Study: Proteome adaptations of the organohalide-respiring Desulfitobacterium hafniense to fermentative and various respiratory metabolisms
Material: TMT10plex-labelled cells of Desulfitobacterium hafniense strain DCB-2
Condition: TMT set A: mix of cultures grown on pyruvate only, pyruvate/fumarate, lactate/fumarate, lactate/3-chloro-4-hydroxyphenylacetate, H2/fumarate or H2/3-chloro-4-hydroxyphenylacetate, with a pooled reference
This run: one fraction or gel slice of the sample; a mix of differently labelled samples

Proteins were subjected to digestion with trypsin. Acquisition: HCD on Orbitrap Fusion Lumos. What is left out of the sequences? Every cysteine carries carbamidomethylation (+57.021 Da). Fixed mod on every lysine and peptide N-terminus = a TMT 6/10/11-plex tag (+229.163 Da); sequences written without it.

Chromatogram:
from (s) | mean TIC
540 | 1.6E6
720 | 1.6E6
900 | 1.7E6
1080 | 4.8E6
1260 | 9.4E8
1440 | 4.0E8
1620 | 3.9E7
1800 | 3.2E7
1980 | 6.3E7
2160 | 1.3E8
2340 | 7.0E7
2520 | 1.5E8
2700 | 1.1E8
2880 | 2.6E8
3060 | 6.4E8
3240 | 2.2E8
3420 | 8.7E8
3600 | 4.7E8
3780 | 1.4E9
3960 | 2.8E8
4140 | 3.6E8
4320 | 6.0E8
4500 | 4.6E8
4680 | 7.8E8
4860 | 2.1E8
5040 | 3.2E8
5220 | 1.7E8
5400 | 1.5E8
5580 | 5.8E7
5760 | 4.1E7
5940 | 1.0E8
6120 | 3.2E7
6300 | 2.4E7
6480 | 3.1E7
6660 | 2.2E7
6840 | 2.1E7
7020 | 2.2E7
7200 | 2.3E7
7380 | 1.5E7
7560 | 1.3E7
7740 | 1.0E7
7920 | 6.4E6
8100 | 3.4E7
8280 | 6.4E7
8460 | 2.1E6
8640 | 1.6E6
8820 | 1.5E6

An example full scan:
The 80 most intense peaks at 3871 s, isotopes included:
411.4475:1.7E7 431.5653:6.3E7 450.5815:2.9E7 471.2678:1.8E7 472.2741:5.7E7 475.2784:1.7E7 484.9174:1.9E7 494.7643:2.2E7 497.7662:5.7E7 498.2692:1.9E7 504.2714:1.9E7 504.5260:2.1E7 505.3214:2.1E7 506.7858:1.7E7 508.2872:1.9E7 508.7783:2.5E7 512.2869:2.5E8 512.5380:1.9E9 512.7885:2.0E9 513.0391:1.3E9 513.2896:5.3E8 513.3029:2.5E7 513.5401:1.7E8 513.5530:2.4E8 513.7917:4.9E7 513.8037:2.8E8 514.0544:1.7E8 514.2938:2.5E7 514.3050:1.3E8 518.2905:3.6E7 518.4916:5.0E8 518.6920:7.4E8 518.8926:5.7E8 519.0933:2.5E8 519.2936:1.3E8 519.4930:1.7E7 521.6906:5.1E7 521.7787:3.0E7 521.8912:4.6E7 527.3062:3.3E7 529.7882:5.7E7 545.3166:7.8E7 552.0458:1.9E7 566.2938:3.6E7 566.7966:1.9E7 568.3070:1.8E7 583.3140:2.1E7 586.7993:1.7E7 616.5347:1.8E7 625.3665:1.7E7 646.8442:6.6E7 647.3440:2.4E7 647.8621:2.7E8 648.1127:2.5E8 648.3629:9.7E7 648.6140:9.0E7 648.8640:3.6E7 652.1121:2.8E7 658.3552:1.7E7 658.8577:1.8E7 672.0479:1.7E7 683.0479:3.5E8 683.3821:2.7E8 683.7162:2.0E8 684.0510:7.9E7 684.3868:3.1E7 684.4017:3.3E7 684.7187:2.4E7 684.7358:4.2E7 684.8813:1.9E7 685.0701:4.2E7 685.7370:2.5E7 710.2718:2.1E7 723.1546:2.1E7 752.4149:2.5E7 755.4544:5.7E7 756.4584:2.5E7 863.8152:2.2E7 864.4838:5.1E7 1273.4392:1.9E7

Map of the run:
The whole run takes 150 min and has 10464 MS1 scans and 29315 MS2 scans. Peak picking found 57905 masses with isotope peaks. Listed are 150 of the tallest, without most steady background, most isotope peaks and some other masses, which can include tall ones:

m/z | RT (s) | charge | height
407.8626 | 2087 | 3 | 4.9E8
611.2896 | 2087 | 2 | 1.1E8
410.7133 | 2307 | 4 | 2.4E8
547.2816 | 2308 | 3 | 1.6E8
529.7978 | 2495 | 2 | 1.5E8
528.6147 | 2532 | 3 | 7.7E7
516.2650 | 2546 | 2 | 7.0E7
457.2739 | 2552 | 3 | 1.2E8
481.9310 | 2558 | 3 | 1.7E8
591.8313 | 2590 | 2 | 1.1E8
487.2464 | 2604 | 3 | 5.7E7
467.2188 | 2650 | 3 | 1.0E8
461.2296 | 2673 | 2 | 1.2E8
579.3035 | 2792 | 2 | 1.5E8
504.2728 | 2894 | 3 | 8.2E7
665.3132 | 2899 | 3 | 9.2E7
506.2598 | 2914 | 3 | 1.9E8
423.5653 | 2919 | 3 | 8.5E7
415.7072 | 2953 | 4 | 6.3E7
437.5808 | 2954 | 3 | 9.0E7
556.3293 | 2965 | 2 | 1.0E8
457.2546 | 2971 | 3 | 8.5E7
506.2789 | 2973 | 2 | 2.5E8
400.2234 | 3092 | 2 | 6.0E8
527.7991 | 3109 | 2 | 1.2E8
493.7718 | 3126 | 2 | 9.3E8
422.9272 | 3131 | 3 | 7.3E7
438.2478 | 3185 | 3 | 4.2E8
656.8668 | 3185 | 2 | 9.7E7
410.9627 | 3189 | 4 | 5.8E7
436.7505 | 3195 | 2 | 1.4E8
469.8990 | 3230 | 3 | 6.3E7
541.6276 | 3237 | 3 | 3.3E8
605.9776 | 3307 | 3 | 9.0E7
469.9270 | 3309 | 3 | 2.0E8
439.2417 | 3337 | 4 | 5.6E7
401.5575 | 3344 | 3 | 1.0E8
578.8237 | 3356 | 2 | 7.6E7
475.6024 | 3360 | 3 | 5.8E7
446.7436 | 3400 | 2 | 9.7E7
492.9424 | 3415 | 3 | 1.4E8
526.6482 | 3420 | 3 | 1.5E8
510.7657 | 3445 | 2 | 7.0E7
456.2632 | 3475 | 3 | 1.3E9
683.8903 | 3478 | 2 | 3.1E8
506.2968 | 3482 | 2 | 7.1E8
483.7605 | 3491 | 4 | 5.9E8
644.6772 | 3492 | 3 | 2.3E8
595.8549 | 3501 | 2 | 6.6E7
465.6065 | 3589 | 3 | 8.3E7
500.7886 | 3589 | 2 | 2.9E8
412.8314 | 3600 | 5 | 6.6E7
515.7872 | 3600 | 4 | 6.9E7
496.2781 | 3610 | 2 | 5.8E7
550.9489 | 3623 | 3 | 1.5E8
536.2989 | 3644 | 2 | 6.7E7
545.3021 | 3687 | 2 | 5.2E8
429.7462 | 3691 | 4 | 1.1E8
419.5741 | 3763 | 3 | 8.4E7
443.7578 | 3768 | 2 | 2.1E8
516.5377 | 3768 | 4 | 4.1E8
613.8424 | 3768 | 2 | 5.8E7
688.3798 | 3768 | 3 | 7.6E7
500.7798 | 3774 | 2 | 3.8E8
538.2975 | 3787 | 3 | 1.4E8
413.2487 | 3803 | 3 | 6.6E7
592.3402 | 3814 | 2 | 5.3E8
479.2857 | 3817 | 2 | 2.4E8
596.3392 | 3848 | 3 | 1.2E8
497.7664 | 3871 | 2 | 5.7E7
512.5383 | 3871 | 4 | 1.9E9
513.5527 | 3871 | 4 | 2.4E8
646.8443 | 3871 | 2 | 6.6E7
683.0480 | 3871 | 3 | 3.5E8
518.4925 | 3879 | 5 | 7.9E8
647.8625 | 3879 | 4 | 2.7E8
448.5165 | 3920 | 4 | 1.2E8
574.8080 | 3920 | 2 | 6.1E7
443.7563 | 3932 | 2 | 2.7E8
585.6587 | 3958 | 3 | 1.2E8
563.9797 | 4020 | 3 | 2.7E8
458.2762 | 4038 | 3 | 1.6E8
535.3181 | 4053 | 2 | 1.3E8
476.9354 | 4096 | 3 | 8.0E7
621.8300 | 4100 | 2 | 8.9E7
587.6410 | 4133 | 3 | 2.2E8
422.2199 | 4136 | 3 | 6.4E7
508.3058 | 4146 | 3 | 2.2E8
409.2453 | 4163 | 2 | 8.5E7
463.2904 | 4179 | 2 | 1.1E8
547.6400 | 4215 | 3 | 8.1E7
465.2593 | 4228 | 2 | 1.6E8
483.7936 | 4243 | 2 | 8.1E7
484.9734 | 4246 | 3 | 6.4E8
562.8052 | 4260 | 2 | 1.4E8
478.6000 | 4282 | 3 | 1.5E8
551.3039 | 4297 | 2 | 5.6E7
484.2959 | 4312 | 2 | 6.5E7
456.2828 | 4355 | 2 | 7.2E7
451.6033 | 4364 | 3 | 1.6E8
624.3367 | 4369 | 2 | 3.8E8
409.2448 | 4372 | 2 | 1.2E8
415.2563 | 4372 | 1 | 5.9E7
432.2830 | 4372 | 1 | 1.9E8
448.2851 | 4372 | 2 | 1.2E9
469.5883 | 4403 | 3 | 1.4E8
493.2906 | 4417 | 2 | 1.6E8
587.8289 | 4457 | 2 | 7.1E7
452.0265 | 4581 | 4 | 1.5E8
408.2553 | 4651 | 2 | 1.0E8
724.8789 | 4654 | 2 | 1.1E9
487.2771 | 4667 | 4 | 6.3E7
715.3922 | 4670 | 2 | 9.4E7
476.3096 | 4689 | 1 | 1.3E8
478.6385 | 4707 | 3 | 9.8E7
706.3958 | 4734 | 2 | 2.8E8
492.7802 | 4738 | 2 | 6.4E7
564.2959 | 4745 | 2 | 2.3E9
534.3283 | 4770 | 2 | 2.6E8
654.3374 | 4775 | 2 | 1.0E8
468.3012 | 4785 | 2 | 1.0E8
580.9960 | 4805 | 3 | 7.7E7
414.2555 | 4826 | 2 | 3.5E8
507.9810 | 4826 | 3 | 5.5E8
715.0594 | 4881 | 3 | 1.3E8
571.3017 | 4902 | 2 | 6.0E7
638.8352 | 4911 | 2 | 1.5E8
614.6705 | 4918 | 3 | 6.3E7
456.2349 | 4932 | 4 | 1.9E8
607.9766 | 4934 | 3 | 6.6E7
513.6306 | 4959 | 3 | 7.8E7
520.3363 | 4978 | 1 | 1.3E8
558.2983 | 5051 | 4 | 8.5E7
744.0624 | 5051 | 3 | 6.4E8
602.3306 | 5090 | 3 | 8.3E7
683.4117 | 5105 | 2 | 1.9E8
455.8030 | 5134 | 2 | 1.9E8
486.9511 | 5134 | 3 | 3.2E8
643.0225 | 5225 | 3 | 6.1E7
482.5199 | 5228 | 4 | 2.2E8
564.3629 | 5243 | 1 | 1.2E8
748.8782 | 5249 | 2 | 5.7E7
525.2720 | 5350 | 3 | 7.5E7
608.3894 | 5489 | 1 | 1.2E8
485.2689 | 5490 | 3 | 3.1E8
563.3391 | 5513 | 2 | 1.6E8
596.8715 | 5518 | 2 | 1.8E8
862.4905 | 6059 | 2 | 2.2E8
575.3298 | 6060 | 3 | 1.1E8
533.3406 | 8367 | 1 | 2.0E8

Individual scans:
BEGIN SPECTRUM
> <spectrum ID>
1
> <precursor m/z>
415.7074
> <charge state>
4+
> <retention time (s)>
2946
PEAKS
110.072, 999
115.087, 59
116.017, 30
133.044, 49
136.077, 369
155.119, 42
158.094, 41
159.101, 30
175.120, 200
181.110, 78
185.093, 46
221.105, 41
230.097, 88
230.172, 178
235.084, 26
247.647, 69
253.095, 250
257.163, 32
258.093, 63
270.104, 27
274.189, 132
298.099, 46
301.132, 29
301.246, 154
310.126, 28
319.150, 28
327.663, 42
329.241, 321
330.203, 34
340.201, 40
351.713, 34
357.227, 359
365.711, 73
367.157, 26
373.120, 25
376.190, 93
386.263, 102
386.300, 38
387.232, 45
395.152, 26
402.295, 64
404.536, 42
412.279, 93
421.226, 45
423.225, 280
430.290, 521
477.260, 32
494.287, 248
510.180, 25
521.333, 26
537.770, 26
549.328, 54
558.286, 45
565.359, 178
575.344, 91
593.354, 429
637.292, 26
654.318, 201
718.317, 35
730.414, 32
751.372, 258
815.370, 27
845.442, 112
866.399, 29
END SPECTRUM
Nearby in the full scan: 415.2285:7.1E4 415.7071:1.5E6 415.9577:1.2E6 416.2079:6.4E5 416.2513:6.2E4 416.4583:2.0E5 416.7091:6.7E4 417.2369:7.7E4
Peak assignments: {"imm. H": 110.072, "imm. C(cam)": 133.044, "imm. Y": 136.077, "y1-NH3+": 158.094, "y1+": 175.120, "int(PC-CO)": 230.097, "tag ion": 230.172, "int(HD)": 253.095, "y2-NH3+": 257.163, "int(PC)": 258.093, "int(CH-CO)": 270.104, "y2+": 274.189, "int(CH)": 298.099, "int(YH)": 301.132, "a1+": 301.246, "b1+": 329.241, "y3-CH4SO+": 357.227, "b4++": 365.711, "int(DPC)": 373.120, "int(PCH)": 395.152, "a2+": 402.295, "b2-H2O+": 412.279, "y3+": 421.226, "b5++": 423.225, "b2+": 430.290, "y4-CH4SO+": 494.287, "int(HDPC)": 510.180, "y4+": 558.286, "a3+": 565.359, "b3-H2O+": 575.344, "b3+": 593.354, "y5-CH4SO+": 654.318, "y5+": 718.317, "b4+": 730.414, "y6-CH4SO+": 751.372, "y6+": 815.370, "b5+": 845.442, "y7-CH4SO+": 866.399}
Peptide matches:
1) VTYHDPCHM[Oxidation]VR - 99%
Protein: Glycolate oxidase iron-sulfur subunit (Dhaf_4384, B8FVI7)

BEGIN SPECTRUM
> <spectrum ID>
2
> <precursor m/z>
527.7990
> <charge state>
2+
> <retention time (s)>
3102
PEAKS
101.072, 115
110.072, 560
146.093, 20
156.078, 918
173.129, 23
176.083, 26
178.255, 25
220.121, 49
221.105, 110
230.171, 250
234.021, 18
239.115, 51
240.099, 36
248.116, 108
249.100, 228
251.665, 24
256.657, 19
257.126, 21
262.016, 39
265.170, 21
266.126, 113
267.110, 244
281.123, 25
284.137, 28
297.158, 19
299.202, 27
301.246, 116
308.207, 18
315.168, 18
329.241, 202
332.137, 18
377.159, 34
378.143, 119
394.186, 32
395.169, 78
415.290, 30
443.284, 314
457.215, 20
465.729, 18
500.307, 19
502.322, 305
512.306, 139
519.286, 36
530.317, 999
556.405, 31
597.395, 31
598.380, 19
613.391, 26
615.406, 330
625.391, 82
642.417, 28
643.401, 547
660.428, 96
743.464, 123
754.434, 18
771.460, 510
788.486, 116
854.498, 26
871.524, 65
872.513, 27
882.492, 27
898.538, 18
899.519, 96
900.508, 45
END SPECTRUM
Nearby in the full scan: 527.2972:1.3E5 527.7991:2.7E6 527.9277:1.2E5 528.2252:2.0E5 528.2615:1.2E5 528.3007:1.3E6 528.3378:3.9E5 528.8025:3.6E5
Peak assignments: {"imm. Q": 101.072, "imm. H": 110.072, "y1+": 156.078, "tag ion": 230.171, "int(QQ)": 257.126, "y2-H2O+": 266.126, "y2-NH3+": 267.110, "y2+": 284.137, "int(NSI-H2O)": 297.158, "a1+": 301.246, "int(NSI)": 315.168, "b1+": 329.241, "y3-H2O+": 394.186, "y3-NH3+": 395.169, "a2+": 415.290, "b2+": 443.284, "a3+": 502.322, "b3-H2O+": 512.306, "p-NH3++": 519.286, "b3+": 530.317, "a4+": 615.406, "b4-H2O+": 625.391, "b4+": 643.401, "a5+": 743.464, "b5-NH3+": 754.434, "b5+": 771.460, "a6+": 871.524, "b6-NH3+": 882.492, "b6+": 899.519}
Peptide matches:
1) VNSIQQH - 99%
Protein: Peptidoglycan-binding LysM (Dhaf_2273, B8FSU3)

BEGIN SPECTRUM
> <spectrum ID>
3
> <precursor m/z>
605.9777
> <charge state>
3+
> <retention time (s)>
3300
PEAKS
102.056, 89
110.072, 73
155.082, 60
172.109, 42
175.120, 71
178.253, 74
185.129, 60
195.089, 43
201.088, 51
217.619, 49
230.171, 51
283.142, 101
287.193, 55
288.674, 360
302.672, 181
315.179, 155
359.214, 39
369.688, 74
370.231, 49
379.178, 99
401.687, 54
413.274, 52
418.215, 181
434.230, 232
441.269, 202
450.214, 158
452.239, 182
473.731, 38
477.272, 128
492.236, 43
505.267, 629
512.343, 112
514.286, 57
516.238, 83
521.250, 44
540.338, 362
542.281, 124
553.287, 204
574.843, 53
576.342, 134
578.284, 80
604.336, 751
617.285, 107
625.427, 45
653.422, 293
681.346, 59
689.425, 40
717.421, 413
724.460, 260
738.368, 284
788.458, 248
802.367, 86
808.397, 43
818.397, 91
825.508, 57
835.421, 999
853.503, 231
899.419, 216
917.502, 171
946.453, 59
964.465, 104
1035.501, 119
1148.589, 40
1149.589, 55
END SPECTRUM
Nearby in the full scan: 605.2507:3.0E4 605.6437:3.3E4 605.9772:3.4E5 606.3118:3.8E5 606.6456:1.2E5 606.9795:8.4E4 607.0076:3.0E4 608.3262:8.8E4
Peak assignments: {"imm. E": 102.056, "imm. H": 110.072, "y1+": 175.120, "tag ion": 230.171, "int(PGQ)": 283.142, "b1+": 287.193, "y3-CH4SO+": 315.179, "y7-CH4SO++": 369.688, "b2-CH4SO+": 370.231, "y3+": 379.178, "y7++": 401.687, "y8-CH4SO++": 418.215, "b2+": 434.230, "b3-CH4SO+": 441.269, "y8++": 450.214, "y4-CH4SO+": 452.239, "a3+": 477.272, "b3+": 505.267, "y4+": 516.238, "int(PGQTH)": 521.250, "b4-CH4SO+": 540.338, "y5-CH4SO+": 553.287, "a4+": 576.342, "b4+": 604.336, "y5+": 617.285, "b5-CH4SO+": 653.422, "y6-CH4SO+": 681.346, "a5+": 689.425, "b5+": 717.421, "b6-CH4SO+": 724.460, "y7-CH4SO+": 738.368, "b6+": 788.458, "y7+": 802.367, "y8-CH4SO+": 835.421, "b7-CH4SO+": 853.503, "y8+": 899.419, "b7+": 917.502, "y9-CH4SO+": 964.465, "y10-CH4SO+": 1035.501, "y11-CH4SO+": 1148.589, "y11-CH4SO+ iso1": 1149.589}
Peptide matches:
1) GM[Oxidation]AVLAEPGQTHGM[Oxidation]R - 99%
Protein: Cupin 2 conserved barrel domain protein (Dhaf_4381, B8FVI4)

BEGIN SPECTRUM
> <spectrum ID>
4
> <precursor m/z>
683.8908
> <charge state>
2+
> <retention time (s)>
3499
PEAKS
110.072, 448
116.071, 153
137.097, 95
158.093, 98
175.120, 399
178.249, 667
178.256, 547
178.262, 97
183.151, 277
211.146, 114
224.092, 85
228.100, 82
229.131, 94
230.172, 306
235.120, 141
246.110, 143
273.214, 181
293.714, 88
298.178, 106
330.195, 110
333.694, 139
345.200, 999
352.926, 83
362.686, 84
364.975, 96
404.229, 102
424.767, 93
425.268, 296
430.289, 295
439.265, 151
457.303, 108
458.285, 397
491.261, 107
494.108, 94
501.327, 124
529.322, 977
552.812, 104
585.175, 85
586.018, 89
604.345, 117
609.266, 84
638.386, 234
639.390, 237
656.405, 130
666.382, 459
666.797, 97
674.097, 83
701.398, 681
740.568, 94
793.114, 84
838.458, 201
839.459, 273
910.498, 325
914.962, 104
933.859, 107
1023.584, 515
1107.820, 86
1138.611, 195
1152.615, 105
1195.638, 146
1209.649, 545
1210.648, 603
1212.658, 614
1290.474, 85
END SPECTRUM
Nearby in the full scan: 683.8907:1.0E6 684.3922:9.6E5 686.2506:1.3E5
Peak assignments: {"imm. H": 110.072, "y1-NH3+": 158.093, "y1+": 175.120, "int(SSA-H2O)": 228.100, "y2-NH3+": 229.131, "tag ion": 230.172, "int(SSA)": 246.110, "int(PIS)": 298.178, "b1+": 345.200, "y4+": 404.229, "a2+": 430.289, "b2+": 458.285, "y5+": 491.261, "a3+": 501.327, "b3+": 529.322, "y6+": 604.345, "a4+": 638.386, "b4+": 666.382, "y7+": 701.398, "y8+": 838.458}
Peptide matches:
1) DIAHPISSAAR - 99%
Protein: Putative septation protein SpoVG (spoVG, B8FY54)

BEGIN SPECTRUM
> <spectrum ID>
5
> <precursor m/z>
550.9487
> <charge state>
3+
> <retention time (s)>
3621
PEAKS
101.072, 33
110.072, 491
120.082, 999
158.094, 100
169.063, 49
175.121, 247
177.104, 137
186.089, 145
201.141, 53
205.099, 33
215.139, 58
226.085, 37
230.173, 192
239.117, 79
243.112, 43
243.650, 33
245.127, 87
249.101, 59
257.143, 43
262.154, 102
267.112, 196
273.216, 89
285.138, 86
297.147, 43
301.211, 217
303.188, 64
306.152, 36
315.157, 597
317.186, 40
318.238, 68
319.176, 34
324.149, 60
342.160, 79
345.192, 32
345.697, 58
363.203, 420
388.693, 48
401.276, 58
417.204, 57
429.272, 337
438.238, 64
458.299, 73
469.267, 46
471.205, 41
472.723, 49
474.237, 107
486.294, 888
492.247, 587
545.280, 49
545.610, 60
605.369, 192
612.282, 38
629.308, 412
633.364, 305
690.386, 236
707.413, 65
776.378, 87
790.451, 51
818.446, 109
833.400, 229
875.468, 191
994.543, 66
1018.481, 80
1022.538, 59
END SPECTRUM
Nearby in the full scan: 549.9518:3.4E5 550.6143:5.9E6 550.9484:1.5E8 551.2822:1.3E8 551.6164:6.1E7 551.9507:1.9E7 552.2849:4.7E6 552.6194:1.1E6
Peak assignments: {"imm. Q": 101.072, "imm. H": 110.072, "imm. F": 120.082, "y1-NH3+": 158.094, "y1+": 175.121, "int(GF-CO)": 177.104, "int(QG)": 186.089, "int(GF)": 205.099, "tag ion": 230.173, "int(HE-CO)": 239.117, "int(GQG)": 243.112, "y2-NH3+": 245.127, "int(HE-H2O)": 249.101, "int(FH-CO)": 257.143, "y2+": 262.154, "int(HE)": 267.112, "a1+": 273.216, "int(FH)": 285.138, "b1+": 301.211, "y5-H2O++": 306.152, "y5++": 315.157, "int(GFH)": 342.160, "y3-H2O+": 345.192, "y3+": 363.203, "y6++": 388.693, "a2+": 401.276, "y7++": 417.204, "b2+": 429.272, "a3+": 458.299, "b3-NH3+": 469.267, "int(GFHE)": 471.205, "y8-NH3++": 472.723, "y4-H2O+": 474.237, "b3+": 486.294, "y4+": 492.247, "p-NH3+++": 545.280, "p-NH3+++ iso1": 545.610, "a4+": 605.369, "y5-NH3+": 612.282, "y5+": 629.308, "b4+": 633.364, "b5+": 690.386, "y6+": 776.378, "a6+": 790.451, "b6+": 818.446, "y7+": 833.400, "b7+": 875.468, "a8+": 994.543, "y9+": 1018.481, "b8+": 1022.538}
Peptide matches:
1) AQGFGQGFHETSR - 99%
Protein: Adenosylcobinamide-GDP ribazoletransferase (cobS, Q24VN7)

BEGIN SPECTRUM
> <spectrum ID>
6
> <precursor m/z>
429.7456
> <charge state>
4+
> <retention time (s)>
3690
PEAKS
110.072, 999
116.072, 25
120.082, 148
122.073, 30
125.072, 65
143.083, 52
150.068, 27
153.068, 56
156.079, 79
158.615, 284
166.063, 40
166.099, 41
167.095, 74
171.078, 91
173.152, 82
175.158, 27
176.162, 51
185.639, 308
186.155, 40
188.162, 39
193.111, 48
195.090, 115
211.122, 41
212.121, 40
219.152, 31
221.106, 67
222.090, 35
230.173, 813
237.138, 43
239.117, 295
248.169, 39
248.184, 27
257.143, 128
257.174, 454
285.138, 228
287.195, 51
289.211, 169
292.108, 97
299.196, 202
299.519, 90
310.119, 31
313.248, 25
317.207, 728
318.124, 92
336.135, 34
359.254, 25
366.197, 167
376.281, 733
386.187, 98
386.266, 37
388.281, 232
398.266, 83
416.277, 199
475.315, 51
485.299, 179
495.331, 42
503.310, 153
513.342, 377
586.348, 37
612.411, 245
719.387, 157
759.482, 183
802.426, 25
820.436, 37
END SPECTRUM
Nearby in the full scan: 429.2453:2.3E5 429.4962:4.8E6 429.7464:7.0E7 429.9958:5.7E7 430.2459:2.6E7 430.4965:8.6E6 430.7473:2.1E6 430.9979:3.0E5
Peak assignments: {"imm. H": 110.072, "imm. F": 120.082, "int(TH-CO)": 211.122, "int(TH-H2O)": 221.106, "tag ion": 230.173, "int(VH)": 237.138, "int(TH)": 239.117, "int(HF-CO)": 257.143, "y2++": 257.174, "int(HF)": 285.138, "a1+": 289.211, "y5+++": 299.519, "b1+": 317.207, "y1-NH3+": 359.254, "y1+": 376.281, "int(THF)": 386.187, "a2+": 388.281, "b2-H2O+": 398.266, "b2+": 416.277, "a3+": 475.315, "b3-H2O+": 485.299, "y2-H2O+": 495.331, "b3+": 503.310, "y2+": 513.342, "b4-H2O+": 586.348, "y3+": 612.411, "b5+": 719.387, "y4+": 759.482, "b6-H2O+": 802.426, "b6+": 820.436}
Peptide matches:
1) SVSTDTHFVHK - 99%
Protein: Alkyl hydroperoxide reductase C (Dhaf_0476, B8FTZ4)

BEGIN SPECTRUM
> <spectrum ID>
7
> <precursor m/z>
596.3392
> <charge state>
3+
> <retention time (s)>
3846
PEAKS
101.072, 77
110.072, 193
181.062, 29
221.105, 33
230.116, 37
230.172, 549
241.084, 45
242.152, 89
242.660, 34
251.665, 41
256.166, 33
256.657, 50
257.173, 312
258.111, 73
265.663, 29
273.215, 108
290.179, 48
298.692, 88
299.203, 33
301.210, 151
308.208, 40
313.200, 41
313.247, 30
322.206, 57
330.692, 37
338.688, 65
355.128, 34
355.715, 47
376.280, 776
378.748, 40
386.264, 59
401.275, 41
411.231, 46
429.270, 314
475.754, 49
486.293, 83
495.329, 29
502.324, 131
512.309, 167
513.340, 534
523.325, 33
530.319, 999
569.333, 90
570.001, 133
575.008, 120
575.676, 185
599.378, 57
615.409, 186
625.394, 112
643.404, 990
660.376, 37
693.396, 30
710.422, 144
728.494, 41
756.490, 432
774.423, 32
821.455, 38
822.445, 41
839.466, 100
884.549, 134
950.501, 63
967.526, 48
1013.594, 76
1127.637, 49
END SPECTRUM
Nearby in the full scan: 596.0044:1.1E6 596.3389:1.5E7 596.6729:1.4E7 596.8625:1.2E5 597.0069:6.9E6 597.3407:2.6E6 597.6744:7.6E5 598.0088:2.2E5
Peak assignments: {"imm. Q": 101.072, "imm. H": 110.072, "int(QT)": 230.116, "tag ion": 230.172, "int(IQ)": 242.152, "y2++": 257.173, "int(QE)": 258.111, "a1+": 273.215, "y3-CH4SO++": 298.692, "b1+": 301.210, "y3++": 330.692, "y1+": 376.280, "a2+": 401.275, "b2+": 429.270, "y2-H2O+": 495.329, "a3+": 502.324, "b3-H2O+": 512.309, "y2+": 513.340, "b3+": 530.319, "p-CH4SO+++": 575.008, "a4+": 615.409, "b4-H2O+": 625.394, "b4+": 643.404, "y3+": 660.376, "y4-CH4SO+": 710.422, "a5+": 728.494, "b5+": 756.490, "y4+": 774.423, "y5-CH4SO+": 839.466, "b6+": 884.549, "y6-CH4SO+": 967.526, "b7+": 1013.594, "b8+": 1127.637}
Peptide matches:
1) AQTIIQENM[Oxidation]HK - 99%
Protein: ATP-dependent zinc metalloprotease FtsH (ftsH, B8FZD0)

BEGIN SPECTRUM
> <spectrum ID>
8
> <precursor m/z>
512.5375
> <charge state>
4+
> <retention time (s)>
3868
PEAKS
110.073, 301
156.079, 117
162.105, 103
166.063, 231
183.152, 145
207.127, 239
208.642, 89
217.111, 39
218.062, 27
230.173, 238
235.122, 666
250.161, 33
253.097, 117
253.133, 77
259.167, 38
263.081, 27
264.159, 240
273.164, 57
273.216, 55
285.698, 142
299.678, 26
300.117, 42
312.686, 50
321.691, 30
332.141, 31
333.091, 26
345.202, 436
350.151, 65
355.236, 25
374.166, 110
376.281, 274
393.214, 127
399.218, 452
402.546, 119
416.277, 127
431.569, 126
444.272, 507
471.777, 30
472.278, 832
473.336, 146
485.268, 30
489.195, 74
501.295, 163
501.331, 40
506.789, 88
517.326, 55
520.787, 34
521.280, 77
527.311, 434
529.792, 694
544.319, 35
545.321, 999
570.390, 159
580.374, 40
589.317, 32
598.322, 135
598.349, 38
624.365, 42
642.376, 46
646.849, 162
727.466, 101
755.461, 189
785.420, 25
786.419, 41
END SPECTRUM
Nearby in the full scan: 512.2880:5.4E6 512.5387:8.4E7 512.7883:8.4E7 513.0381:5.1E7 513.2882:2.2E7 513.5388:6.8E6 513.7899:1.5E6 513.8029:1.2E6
Peak assignments: {"imm. H": 110.073, "int(PH-CO)": 207.127, "int(GC)": 218.062, "tag ion": 230.173, "int(PH)": 235.122, "int(HN[Deamidated])": 253.097, "y3++": 285.698, "int(N[Deamidated]GC)": 333.091, "b1+": 345.202, "int(PHN[Deamidated])": 350.151, "y4-NH3++": 355.236, "int(GCR)": 374.166, "y1+": 376.281, "y8+++": 399.218, "a2+": 416.277, "y9+++": 431.569, "b2+": 444.272, "y6++": 472.278, "y2+": 473.336, "int(N[Deamidated]GCR)": 489.195, "a3+": 517.326, "y7-NH3++": 521.280, "b3-H2O+": 527.311, "y7++": 529.792, "b3+": 545.321, "y3+": 570.390, "y8++": 598.322, "b4-H2O+": 624.365, "b4+": 642.376, "y9++": 646.849, "a5+": 727.466, "b5+": 755.461}
Peptide matches:
1) DVTPIPHN[Deamidated]GCRPPK - 99%
Protein: Small ribosomal subunit protein uS11 (rpsK, B8G1Z2)

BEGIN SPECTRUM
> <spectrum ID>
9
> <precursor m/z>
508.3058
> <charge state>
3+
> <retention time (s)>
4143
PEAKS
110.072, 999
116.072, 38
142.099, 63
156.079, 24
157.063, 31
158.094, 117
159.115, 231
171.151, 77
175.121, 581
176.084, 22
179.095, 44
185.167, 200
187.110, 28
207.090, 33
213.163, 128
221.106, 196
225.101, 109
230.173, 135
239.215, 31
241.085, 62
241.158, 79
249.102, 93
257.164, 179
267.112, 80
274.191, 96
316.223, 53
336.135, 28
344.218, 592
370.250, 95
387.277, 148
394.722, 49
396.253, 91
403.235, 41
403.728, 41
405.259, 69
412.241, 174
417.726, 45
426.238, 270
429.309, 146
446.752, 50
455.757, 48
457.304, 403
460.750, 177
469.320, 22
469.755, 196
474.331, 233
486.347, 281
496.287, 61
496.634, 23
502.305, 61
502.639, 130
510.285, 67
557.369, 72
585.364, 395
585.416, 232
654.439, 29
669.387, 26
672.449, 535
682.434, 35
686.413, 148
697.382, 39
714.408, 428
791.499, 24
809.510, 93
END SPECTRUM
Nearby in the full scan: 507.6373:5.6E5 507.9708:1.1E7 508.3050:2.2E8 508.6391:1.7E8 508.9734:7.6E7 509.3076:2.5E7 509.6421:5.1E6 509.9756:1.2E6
Peak assignments: {"imm. H": 110.072, "y1-NH3+": 158.094, "int(SV-CO)": 159.115, "y1+": 175.121, "int(VL-CO)": 185.167, "int(SV)": 187.110, "int(HS-H2O)": 207.090, "int(VL)": 213.163, "int(HS)": 225.101, "tag ion": 230.173, "int(EH-H2O)": 249.102, "y2-NH3+": 257.164, "int(EH)": 267.112, "y2+": 274.191, "a1+": 316.223, "b1+": 344.218, "y3-NH3+": 370.250, "y3+": 387.277, "y7-H2O++": 396.253, "y7++": 405.259, "b5-NH3++": 417.726, "b5++": 426.238, "a2+": 429.309, "b2+": 457.304, "b6-H2O++": 460.750, "y4-NH3+": 469.320, "b6++": 469.755, "y4+": 486.347, "p-H2O+++": 502.305, "b7-H2O++": 510.285, "a3+": 557.369, "b3+": 585.364, "y5+": 585.416, "y6-H2O+": 654.439, "y6+": 672.449, "a4+": 686.413, "b4-NH3+": 697.382, "b4+": 714.408, "y7-H2O+": 791.499, "y7+": 809.510}
Peptide matches:
1) NLQEHSVVLVR - 99%
Protein: Small ribosomal subunit protein uS12 (rpsL, B8G1W1)

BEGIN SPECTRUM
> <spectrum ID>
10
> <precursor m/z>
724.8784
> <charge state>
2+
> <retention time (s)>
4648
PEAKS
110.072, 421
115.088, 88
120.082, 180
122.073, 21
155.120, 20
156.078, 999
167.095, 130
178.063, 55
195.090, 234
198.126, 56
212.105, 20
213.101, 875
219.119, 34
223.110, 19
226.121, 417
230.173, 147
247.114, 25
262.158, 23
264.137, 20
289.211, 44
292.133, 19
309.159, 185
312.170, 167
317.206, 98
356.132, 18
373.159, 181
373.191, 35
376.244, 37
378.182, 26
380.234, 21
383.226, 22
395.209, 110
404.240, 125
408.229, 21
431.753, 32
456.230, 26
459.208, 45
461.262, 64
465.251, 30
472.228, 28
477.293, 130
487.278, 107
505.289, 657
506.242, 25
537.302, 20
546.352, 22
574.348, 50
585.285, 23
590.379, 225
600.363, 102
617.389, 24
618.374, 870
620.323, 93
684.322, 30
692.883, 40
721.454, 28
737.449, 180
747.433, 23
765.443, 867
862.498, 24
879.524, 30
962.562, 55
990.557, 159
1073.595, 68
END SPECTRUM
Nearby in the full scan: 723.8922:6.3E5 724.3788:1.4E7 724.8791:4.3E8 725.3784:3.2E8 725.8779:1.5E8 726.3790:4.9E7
Peak assignments: {"imm. H": 110.072, "imm. F": 120.082, "y1+": 156.078, "y2-H2O+": 195.090, "int(PQ-CO)": 198.126, "y2+": 213.101, "int(M[Oxidation]V-CO)": 219.119, "int(PQ)": 226.121, "tag ion": 230.173, "int(M[Oxidation]V)": 247.114, "a1+": 289.211, "y3+": 312.170, "b1+": 317.206, "int(PQM[Oxidation])": 373.159, "int(FPQ)": 373.191, "a2+": 376.244, "y4-CH4SO+": 395.209, "b2+": 404.240, "y4+": 459.208, "int(PQM[Oxidation]V)": 472.228, "a3+": 477.293, "b3-H2O+": 487.278, "b3+": 505.289, "a4+": 590.379, "b4-H2O+": 600.363, "b4+": 618.374, "y6-CH4SO+": 620.323, "y6+": 684.322, "p-CH4SO++": 692.883, "a5+": 737.449, "b5-H2O+": 747.433, "b5+": 765.443, "b6+": 862.498, "a7+": 962.562, "b7+": 990.557, "b8-CH4SO+": 1073.595}
Peptide matches:
1) SSTIFPQM[Oxidation]VGH - 99%
Protein: Small ribosomal subunit protein uS19 (rpsS, B8G1X0)

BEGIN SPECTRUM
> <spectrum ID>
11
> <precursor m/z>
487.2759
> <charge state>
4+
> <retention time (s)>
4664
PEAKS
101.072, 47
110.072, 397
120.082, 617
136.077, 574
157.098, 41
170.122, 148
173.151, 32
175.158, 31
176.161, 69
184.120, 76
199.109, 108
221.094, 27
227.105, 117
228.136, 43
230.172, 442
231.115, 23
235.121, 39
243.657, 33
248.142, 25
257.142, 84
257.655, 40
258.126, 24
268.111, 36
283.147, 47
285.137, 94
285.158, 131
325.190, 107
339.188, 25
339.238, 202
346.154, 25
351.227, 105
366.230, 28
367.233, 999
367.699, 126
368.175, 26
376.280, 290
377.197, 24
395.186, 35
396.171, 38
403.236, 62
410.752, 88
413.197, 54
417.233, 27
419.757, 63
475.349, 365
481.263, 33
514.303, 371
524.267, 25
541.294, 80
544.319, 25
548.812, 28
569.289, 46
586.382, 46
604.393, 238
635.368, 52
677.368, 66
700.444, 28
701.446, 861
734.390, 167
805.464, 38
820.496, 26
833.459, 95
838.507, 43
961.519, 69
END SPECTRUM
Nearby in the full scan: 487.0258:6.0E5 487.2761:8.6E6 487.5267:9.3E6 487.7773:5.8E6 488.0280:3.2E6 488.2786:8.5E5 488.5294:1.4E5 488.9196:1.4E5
Peak assignments: {"imm. Q": 101.072, "imm. H": 110.072, "imm. F": 120.082, "imm. Y": 136.077, "int(GV)": 157.098, "b1++": 184.120, "int(PE-CO)": 199.109, "int(YG)": 221.094, "int(PE)": 227.105, "int(VQ)": 228.136, "tag ion": 230.172, "int(HP)": 235.121, "int(FH-CO)": 257.142, "b2++": 257.655, "int(FH)": 285.137, "int(GVQ)": 285.158, "b3++": 339.188, "a1+": 339.238, "y4++": 351.227, "b1+": 367.233, "b4++": 367.699, "y1+": 376.280, "y5-H2O++": 410.752, "int(QFH)": 413.197, "b5++": 417.233, "y5++": 419.757, "y2+": 475.349, "b6++": 481.263, "b2+": 514.303, "y7-NH3++": 548.812, "y3-H2O+": 586.382, "y3+": 604.393, "y9++": 635.368, "b3+": 677.368, "y4+": 701.446, "b4+": 734.390, "a5+": 805.464, "y5-H2O+": 820.496, "b5+": 833.459, "y5+": 838.507, "b6+": 961.519}
Peptide matches:
1) HFYGVQFHPEVK - 99%
Protein: GMP synthase [glutamine-hydrolyzing] (guaA, B8FNW7)

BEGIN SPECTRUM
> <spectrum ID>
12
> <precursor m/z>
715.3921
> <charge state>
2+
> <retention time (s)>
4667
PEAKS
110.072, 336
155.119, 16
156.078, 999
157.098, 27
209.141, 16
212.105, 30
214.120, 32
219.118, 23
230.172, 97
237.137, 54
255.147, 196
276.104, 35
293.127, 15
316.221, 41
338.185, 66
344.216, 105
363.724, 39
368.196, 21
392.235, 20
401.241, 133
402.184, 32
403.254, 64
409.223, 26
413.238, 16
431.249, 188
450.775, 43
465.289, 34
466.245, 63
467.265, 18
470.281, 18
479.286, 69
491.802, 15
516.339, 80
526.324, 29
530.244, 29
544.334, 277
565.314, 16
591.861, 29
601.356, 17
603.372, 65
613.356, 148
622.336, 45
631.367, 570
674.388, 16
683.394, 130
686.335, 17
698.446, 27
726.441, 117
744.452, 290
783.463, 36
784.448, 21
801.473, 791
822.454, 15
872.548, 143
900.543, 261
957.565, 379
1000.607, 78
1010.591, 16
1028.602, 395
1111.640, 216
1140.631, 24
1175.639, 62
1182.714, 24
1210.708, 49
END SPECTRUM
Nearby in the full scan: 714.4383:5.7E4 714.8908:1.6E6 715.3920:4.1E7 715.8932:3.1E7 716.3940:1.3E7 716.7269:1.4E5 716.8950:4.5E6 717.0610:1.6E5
Peak assignments: {"imm. H": 110.072, "y1+": 156.078, "int(GV)": 157.098, "int(GVG)": 214.120, "tag ion": 230.172, "y2-H2O+": 237.137, "y2+": 255.147, "int(GAM[Oxidation])": 276.104, "a1+": 316.221, "y3-CH4SO+": 338.185, "b1+": 344.216, "int(SLSI)": 401.241, "y3+": 402.184, "a2+": 403.254, "y4-CH4SO+": 409.223, "b2-H2O+": 413.238, "b2+": 431.249, "y5-CH4SO+": 466.245, "a3+": 516.339, "b3-H2O+": 526.324, "y5+": 530.244, "b3+": 544.334, "y6-CH4SO+": 565.314, "a4+": 603.372, "b4-H2O+": 613.356, "y7-CH4SO+": 622.336, "b4+": 631.367, "p-CH4SO++": 683.394, "y7+": 686.335, "b5-H2O+": 726.441, "b5+": 744.452, "b6-H2O+": 783.463, "b6-NH3+": 784.448, "b6+": 801.473, "y9-CH4SO+": 822.454, "a7+": 872.548, "b7+": 900.543, "b8+": 957.565, "a9+": 1000.607, "b9-H2O+": 1010.591, "b9+": 1028.602, "b10-CH4SO+": 1111.640, "b10+": 1175.639, "b11-CH4SO+": 1210.708}
Peptide matches:
1) NSLSIGVGAM[Oxidation]VH - 99%
Protein: Electron-transferring-flavoprotein dehydrogenase (Dhaf_2774, B8FX79)

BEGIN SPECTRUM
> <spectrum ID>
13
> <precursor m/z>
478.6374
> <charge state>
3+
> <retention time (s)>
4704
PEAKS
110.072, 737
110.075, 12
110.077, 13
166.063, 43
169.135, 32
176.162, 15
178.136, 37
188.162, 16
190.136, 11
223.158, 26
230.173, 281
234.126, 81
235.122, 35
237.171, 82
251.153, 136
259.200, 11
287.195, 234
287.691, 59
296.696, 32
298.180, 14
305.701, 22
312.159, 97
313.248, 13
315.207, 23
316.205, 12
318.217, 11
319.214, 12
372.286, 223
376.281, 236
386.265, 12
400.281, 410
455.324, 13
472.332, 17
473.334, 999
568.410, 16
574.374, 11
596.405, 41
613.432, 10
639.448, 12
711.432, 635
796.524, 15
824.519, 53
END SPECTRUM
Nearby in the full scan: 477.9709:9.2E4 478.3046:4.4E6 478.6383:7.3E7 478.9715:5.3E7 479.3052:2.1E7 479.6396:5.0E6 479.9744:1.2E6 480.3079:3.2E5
Peak assignments: {"imm. H": 110.072, "int(IH-CO)": 223.158, "tag ion": 230.173, "int(HP)": 235.122, "y2++": 237.171, "int(IH)": 251.153, "a1+": 259.200, "b1+": 287.195, "y3++": 305.701, "int(PVD)": 312.159, "a2+": 372.286, "y1+": 376.281, "b2+": 400.281, "y2-H2O+": 455.324, "y2+": 473.334, "a4+": 568.410, "b4+": 596.405, "b5+": 711.432, "a6+": 796.524, "b6+": 824.519}
Peptide matches:
1) GIPVDIHPK - 99%
Protein: DNA gyrase subunit B (gyrB, B8FXX0)

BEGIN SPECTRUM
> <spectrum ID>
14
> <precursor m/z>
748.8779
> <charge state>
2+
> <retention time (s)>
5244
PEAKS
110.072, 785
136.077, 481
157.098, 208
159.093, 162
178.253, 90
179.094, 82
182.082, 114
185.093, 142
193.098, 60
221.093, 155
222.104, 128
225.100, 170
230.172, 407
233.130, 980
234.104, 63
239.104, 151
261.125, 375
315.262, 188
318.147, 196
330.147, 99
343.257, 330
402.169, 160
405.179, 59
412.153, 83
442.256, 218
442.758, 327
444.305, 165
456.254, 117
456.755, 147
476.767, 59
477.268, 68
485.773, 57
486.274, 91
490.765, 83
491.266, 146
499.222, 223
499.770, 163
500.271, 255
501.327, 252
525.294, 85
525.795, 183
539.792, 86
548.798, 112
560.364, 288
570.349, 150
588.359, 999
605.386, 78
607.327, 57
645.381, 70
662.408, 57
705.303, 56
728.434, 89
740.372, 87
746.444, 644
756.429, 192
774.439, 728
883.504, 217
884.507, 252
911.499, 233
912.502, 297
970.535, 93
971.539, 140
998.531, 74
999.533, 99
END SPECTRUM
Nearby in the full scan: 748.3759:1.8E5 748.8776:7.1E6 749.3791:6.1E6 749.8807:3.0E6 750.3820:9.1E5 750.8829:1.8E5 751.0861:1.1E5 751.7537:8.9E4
Peak assignments: {"imm. H": 110.072, "imm. Y": 136.077, "int(SP-CO)": 157.098, "imm. W": 159.093, "y1+": 182.082, "int(SP)": 185.093, "y2-H2O+": 221.093, "int(HS)": 225.100, "tag ion": 230.172, "int(PY-CO)": 233.130, "y2+": 239.104, "int(PY)": 261.125, "a1+": 315.262, "int(PYG)": 318.147, "b1+": 343.257, "y3+": 402.169, "int(SPYG)": 405.179, "b2+": 444.305, "b6++": 456.254, "b7-H2O++": 490.765, "y4+": 499.222, "b7++": 499.770, "b3+": 501.327, "a4+": 560.364, "b4-H2O+": 570.349, "b4+": 588.359, "y6-H2O+": 705.303, "a5+": 746.444, "b5-H2O+": 756.429, "b5+": 774.439, "a6+": 883.504, "b6+": 911.499, "a7+": 970.535, "b7+": 998.531}
Peptide matches:
1) ITGSWHSPYGY - 99%
Protein: Extracellular solute-binding protein family 5 (Dhaf_3016, B8FZX8)

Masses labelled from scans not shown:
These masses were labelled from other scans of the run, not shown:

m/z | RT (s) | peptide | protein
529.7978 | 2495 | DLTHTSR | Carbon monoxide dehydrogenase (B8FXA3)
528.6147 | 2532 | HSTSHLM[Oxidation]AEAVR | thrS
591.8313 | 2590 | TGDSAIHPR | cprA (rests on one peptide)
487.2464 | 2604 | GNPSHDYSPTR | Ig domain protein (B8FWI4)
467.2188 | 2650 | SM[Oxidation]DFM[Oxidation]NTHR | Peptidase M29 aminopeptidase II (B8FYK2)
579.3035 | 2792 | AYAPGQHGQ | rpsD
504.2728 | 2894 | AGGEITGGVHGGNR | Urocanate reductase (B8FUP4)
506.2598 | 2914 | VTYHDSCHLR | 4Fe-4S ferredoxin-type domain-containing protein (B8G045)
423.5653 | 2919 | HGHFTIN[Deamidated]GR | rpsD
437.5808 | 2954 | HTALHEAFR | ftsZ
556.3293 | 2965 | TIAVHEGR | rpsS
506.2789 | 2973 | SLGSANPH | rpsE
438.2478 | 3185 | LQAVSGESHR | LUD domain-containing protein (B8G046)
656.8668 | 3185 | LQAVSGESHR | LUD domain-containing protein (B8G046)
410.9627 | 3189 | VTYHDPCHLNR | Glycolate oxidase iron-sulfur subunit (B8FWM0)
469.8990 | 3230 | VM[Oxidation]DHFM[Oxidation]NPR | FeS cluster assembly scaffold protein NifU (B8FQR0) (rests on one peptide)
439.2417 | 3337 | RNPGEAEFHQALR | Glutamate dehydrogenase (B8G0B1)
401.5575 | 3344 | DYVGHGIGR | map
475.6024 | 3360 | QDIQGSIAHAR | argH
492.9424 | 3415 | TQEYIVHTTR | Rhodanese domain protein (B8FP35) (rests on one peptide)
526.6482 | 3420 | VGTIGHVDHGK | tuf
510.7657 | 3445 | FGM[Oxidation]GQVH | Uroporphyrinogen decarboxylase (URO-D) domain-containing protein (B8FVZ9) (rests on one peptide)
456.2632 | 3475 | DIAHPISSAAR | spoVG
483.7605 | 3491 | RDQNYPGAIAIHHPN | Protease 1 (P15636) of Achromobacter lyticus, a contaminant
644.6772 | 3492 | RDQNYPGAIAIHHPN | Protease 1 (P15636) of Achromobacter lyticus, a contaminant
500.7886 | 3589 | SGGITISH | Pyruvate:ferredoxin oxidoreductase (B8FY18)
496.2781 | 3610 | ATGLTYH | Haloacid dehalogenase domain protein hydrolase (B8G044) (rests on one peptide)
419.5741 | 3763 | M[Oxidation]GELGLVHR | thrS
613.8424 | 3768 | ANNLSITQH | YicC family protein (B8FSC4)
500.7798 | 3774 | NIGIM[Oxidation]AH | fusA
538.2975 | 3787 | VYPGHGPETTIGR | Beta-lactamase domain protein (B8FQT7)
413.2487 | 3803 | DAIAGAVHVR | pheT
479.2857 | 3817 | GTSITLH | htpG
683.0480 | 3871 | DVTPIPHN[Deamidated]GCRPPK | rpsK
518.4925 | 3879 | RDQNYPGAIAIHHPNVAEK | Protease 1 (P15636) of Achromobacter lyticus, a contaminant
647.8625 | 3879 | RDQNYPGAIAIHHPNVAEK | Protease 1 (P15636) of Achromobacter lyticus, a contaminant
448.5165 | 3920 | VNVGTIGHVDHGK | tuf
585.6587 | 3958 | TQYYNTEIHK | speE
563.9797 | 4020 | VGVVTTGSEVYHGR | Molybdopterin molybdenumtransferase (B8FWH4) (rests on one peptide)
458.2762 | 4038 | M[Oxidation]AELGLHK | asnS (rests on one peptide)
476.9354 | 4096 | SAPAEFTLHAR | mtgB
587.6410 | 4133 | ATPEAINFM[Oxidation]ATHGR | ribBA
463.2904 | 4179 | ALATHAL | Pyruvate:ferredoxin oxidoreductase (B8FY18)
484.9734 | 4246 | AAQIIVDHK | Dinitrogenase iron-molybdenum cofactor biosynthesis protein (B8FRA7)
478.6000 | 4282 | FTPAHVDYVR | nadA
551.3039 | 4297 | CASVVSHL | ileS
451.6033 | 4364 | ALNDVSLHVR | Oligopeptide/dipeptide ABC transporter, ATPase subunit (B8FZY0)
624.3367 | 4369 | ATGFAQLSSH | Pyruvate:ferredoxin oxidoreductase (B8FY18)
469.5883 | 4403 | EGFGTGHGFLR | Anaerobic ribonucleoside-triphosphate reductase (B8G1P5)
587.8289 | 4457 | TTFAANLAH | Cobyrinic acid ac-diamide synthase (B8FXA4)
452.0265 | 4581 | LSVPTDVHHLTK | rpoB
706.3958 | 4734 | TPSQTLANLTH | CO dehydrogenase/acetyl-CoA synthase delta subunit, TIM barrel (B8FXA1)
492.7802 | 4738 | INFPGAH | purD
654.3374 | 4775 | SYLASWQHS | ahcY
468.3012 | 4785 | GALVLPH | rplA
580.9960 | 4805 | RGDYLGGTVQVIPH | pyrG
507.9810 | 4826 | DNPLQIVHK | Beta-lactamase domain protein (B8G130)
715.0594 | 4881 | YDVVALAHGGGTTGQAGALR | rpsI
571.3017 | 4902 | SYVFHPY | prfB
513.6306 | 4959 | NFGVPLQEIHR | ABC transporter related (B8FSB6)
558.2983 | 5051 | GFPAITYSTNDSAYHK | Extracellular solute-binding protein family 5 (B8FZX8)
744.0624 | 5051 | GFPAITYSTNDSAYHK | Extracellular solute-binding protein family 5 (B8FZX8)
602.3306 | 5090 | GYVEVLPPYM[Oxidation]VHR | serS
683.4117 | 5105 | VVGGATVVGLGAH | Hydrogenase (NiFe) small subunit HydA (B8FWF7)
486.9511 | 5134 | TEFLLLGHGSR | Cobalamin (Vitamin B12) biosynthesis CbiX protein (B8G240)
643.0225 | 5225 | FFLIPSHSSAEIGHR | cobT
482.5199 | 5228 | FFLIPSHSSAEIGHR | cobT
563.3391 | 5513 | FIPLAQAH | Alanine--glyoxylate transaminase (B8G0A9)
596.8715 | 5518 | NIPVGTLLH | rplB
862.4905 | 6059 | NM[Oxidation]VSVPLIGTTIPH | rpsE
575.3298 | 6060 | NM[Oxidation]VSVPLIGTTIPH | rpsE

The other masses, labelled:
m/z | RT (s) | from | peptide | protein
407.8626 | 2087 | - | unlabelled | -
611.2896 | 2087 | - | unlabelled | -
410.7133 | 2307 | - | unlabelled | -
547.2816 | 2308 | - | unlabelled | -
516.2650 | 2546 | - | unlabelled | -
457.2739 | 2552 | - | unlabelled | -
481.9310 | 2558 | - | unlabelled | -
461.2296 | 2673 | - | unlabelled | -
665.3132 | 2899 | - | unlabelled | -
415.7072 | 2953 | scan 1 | VTYHDPCHM[Oxidation]VR | Glycolate oxidase iron-sulfur subunit (B8FVI7)
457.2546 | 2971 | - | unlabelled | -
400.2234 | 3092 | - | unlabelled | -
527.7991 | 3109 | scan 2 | VNSIQQH | Peptidoglycan-binding LysM (B8FSU3)
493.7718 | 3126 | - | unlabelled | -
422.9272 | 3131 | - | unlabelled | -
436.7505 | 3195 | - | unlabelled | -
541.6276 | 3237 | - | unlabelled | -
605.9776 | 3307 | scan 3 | GM[Oxidation]AVLAEPGQTHGM[Oxidation]R | Cupin 2 conserved barrel domain protein (B8FVI4)
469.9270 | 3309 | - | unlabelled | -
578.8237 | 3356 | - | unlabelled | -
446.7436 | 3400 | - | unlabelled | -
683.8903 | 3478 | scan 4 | DIAHPISSAAR | spoVG
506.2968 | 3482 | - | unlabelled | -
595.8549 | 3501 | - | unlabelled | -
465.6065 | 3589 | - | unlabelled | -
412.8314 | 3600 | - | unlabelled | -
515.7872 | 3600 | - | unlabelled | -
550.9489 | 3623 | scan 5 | AQGFGQGFHETSR | cobS
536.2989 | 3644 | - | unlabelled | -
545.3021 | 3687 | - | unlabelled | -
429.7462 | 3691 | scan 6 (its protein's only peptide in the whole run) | SVSTDTHFVHK | Alkyl hydroperoxide reductase C (B8FTZ4) (rests on one peptide)
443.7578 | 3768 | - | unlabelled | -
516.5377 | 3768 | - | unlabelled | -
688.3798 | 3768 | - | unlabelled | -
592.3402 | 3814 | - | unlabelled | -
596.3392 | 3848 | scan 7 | AQTIIQENM[Oxidation]HK | ftsH
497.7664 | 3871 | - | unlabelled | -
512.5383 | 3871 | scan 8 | DVTPIPHN[Deamidated]GCRPPK | rpsK
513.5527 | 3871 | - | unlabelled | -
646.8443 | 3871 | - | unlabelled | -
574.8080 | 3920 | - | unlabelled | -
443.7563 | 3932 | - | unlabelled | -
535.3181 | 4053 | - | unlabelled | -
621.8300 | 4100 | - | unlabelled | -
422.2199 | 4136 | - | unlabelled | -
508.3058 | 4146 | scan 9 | NLQEHSVVLVR | rpsL
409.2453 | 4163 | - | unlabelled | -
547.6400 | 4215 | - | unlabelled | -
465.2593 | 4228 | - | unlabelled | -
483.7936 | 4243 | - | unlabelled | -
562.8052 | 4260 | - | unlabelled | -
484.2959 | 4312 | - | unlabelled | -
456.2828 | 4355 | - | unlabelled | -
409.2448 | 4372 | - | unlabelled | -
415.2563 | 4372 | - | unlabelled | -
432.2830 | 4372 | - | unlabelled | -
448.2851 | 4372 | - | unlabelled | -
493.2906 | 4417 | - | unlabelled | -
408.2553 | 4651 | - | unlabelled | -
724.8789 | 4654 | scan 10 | SSTIFPQM[Oxidation]VGH | rpsS
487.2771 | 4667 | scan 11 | HFYGVQFHPEVK | guaA
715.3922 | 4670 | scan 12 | NSLSIGVGAM[Oxidation]VH | Electron-transferring-flavoprotein dehydrogenase (B8FX79)
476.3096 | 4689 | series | likely an ethoxylated polymer, one of a series 44.026 Da apart in neutral mass | -
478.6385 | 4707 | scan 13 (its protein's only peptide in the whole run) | GIPVDIHPK | gyrB (rests on one peptide)
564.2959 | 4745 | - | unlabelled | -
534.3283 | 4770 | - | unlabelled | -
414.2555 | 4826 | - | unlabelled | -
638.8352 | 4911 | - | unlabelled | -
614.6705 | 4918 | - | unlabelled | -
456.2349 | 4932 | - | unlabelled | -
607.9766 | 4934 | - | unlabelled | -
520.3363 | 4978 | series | likely an ethoxylated polymer, one of a series 44.026 Da apart in neutral mass | -
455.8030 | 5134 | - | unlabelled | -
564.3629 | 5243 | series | likely an ethoxylated polymer, one of a series 44.026 Da apart in neutral mass | -
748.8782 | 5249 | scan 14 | ITGSWHSPYGY | Extracellular solute-binding protein family 5 (B8FZX8)
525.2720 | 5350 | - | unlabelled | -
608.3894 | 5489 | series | likely an ethoxylated polymer, one of a series 44.026 Da apart in neutral mass | -
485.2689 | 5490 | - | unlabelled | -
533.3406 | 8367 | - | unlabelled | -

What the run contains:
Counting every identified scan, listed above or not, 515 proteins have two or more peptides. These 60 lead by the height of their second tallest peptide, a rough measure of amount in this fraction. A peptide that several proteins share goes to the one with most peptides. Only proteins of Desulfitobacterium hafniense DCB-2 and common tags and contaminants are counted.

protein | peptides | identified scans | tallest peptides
Protease 1 (P15636, Achromobacter lyticus), a common contaminant | 24 | 66 | 7.9E8 5.9E8 2.3E7
Pyruvate:ferredoxin oxidoreductase (Dhaf_0054, B8FY18) | 30 | 38 | 3.8E8 2.9E8 1.1E8
Elongation factor Tu (tuf, B8G1W4) | 19 | 29 | 1.5E8 1.2E8 5.0E7
Small ribosomal subunit protein uS5 (rpsE, B8G1Y3) | 5 | 5 | 2.5E8 1.1E8 1.4E6
Small ribosomal subunit protein uS19 (rpsS, B8G1X0) | 10 | 17 | 1.1E9 1.0E8 1.1E7
Small ribosomal subunit protein uS4 (rpsD, B8G1Z3) | 8 | 10 | 1.5E8 8.5E7 1.8E7
Threonine--tRNA ligase (thrS, B8FZH0) | 3 | 8 | 8.4E7 7.7E7 3.2E5
Extracellular solute-binding protein family 5 (Dhaf_3016, B8FZX8) | 10 | 18 | 6.4E8 5.7E7 9.2E6
DNA-directed RNA polymerase subunit beta' (rpoC, Q250N9) | 7 | 8 | 5.5E7 5.2E7 1.9E7
Urocanate reductase (Dhaf_4309, B8FUP4) | 17 | 22 | 8.2E7 4.5E7 2.7E7
Citrate synthase (Dhaf_0903, B8FY79) | 6 | 7 | 4.9E7 4.0E7 1.1E6
DNA-directed RNA polymerase subunit beta (rpoB, B8G1V8) | 7 | 14 | 1.5E8 3.9E7 1.6E7
Large ribosomal subunit protein bL35 (rpmI, B8FZK1) | 2 | 4 | 5.6E7 3.9E7
Nicotinate-nucleotide--dimethylbenzimidazole phosphoribosyltransferase (cobT, B8G2F3) | 11 | 22 | 6.1E7 3.8E7 1.7E7
Small ribosomal subunit protein uS9 (rpsI, B8FW05) | 4 | 6 | 1.3E8 3.7E7 4.1E6
FMN-binding domain protein (Dhaf_0738, B8FW16) | 4 | 7 | 5.0E7 3.4E7 2.6E7
Hydrogenase (NiFe) small subunit HydA (Dhaf_2743, B8FWF7) | 4 | 9 | 1.9E8 3.2E7 5.3E5
Peptidase M29 aminopeptidase II (Dhaf_2902, B8FYK2) | 2 | 5 | 1.0E8 3.1E7
Molybdopterin oxidoreductase (Dhaf_3471, B8FQ28) | 4 | 12 | 4.6E7 3.0E7 4.4E5
Peptide chain release factor 2 (prfB, B8FYY9) | 2 | 2 | 6.0E7 2.9E7
Carbon monoxide dehydrogenase (Dhaf_3792, B8FRP8) | 3 | 8 | 3.5E7 2.7E7 7.0E6
Putative cell wall binding repeat 2-containing protein (Dhaf_4483, B8FWI6) | 33 | 44 | 2.8E7 2.5E7 2.2E7
Riboflavin biosynthesis protein RibBA (ribBA, B8FXB5) | 4 | 8 | 2.2E8 2.5E7 6.9E5
Adenylosuccinate synthetase (purA, B8G0I5) | 2 | 3 | 5.5E7 2.5E7
Carbon monoxide dehydrogenase (Dhaf_2798, B8FXA3) | 19 | 36 | 1.5E8 2.4E7 2.3E7
cysteine synthase (Dhaf_1149, B8G0Z3) | 4 | 6 | 5.2E7 2.4E7 2.1E6
Large ribosomal subunit protein uL2 (rplB, B8G1W9) | 17 | 31 | 1.8E8 2.2E7 1.9E7
Alanine--tRNA ligase (alaS, Q24UT2) | 5 | 6 | 3.6E7 2.2E7 3.9E6
Pyruvate, phosphate dikinase (Dhaf_4251, B8FUI7) | 3 | 5 | 5.5E7 2.1E7 2.3E6
Argininosuccinate lyase (argH, B8FWX3) | 3 | 4 | 5.8E7 1.9E7 1.3E6
Formate dehydrogenase, alpha subunit (Dhaf_1398, B8FNS9) | 5 | 13 | 2.2E7 1.8E7 1.7E6
DNA polymerase I (polA, B8FU82) | 5 | 7 | 2.7E7 1.6E7 1.5E6
Uncharacterized protein (Dhaf_4042, B8FT36) | 3 | 7 | 5.3E7 1.6E7 6.9E4
NAD-dependent epimerase/dehydratase (Dhaf_4463, B8FVR4) | 2 | 3 | 1.9E7 1.6E7
RNA methyltransferase, TrmH family, group 3 (Dhaf_0401, B8G1U5) | 3 | 5 | 1.9E7 1.5E7 2.0E5
Biotin carboxylase (Dhaf_3507, B8FQ64) | 3 | 8 | 4.0E7 1.4E7 1.1E7
L-aspartate oxidase (Dhaf_0157, B8FZE2) | 4 | 5 | 1.9E7 1.4E7 8.3E6
Peptidoglycan-binding LysM (Dhaf_2273, B8FSU3) | 2 | 2 | 1.2E8 1.4E7
Glutamine synthetase catalytic region (Dhaf_1327, B8G265) | 8 | 13 | 1.4E7 1.3E7 8.3E6
Aconitate hydratase domain protein (Dhaf_1133, B8FZW9) | 10 | 12 | 2.7E7 1.3E7 1.2E7
Arginine--tRNA ligase (argS, B8FZ89) | 4 | 9 | 2.1E7 1.3E7 5.5E6
Electron-transferring-flavoprotein dehydrogenase (Dhaf_2774, B8FX79) | 3 | 9 | 9.4E7 1.3E7 8.1E5
Cysteine desulfurase IscS (iscS, B8FQR1) | 6 | 7 | 3.1E7 1.3E7 1.0E7
Anaerobic ribonucleoside-triphosphate reductase (Dhaf_0351, B8G1P5) | 6 | 10 | 1.4E8 1.2E7 1.1E7
Polynucleotide adenylyltransferase region (Dhaf_3428, B8FPL4) | 4 | 8 | 2.2E7 1.2E7 3.8E6
Molybdopterin molybdenumtransferase (Dhaf_4098, B8FTL5) | 2 | 4 | 4.1E7 1.2E7
Spore germination protein-like protein (Dhaf_4218, B8FTY3) | 2 | 4 | 5.5E7 1.2E7
Glyceraldehyde-3-phosphate dehydrogenase (Dhaf_2781, B8FX86) | 3 | 3 | 3.5E7 1.2E7 4.7E5
Small ribosomal subunit protein uS11 (rpsK, B8G1Z2) | 7 | 17 | 1.9E9 1.1E7 3.2E6
Serine--tRNA ligase (serS, B8FXX3) | 3 | 7 | 8.3E7 1.1E7 1.2E6
Peptidase M42 family protein (Dhaf_2768, B8FX73) | 3 | 5 | 2.2E7 1.1E7 5.6E5
Nitrate reductase (napA, B8G227) | 6 | 8 | 1.1E7 1.0E7 1.4E6
Large ribosomal subunit assembly factor BipA (bipA, B8FWE0) | 4 | 5 | 3.2E7 1.0E7 6.2E6
GCN5-related N-acetyltransferase (Dhaf_2123, B8FS21) | 4 | 6 | 1.9E7 9.5E6 2.1E6
siroheme decarboxylase (Dhaf_3349, B8G2L7) | 3 | 5 | 5.3E7 9.2E6 1.6E5
Isoleucine--tRNA ligase (ileS, B8FT35) | 3 | 3 | 5.6E7 9.2E6 2.6E5
Ribonuclease J (rnj, B8FQY7) | 7 | 7 | 1.2E7 8.9E6 1.9E6
Bifunctional protein GlmU (glmU, B8FY55) | 7 | 8 | 1.6E7 8.8E6 6.5E6
Transcription termination/antitermination protein NusG (nusG, B8G1U9) | 2 | 2 | 8.7E6 8.6E6
DNA topoisomerase 1 (topA, B8FRH3) | 3 | 6 | 1.6E7 8.5E6 5.1E5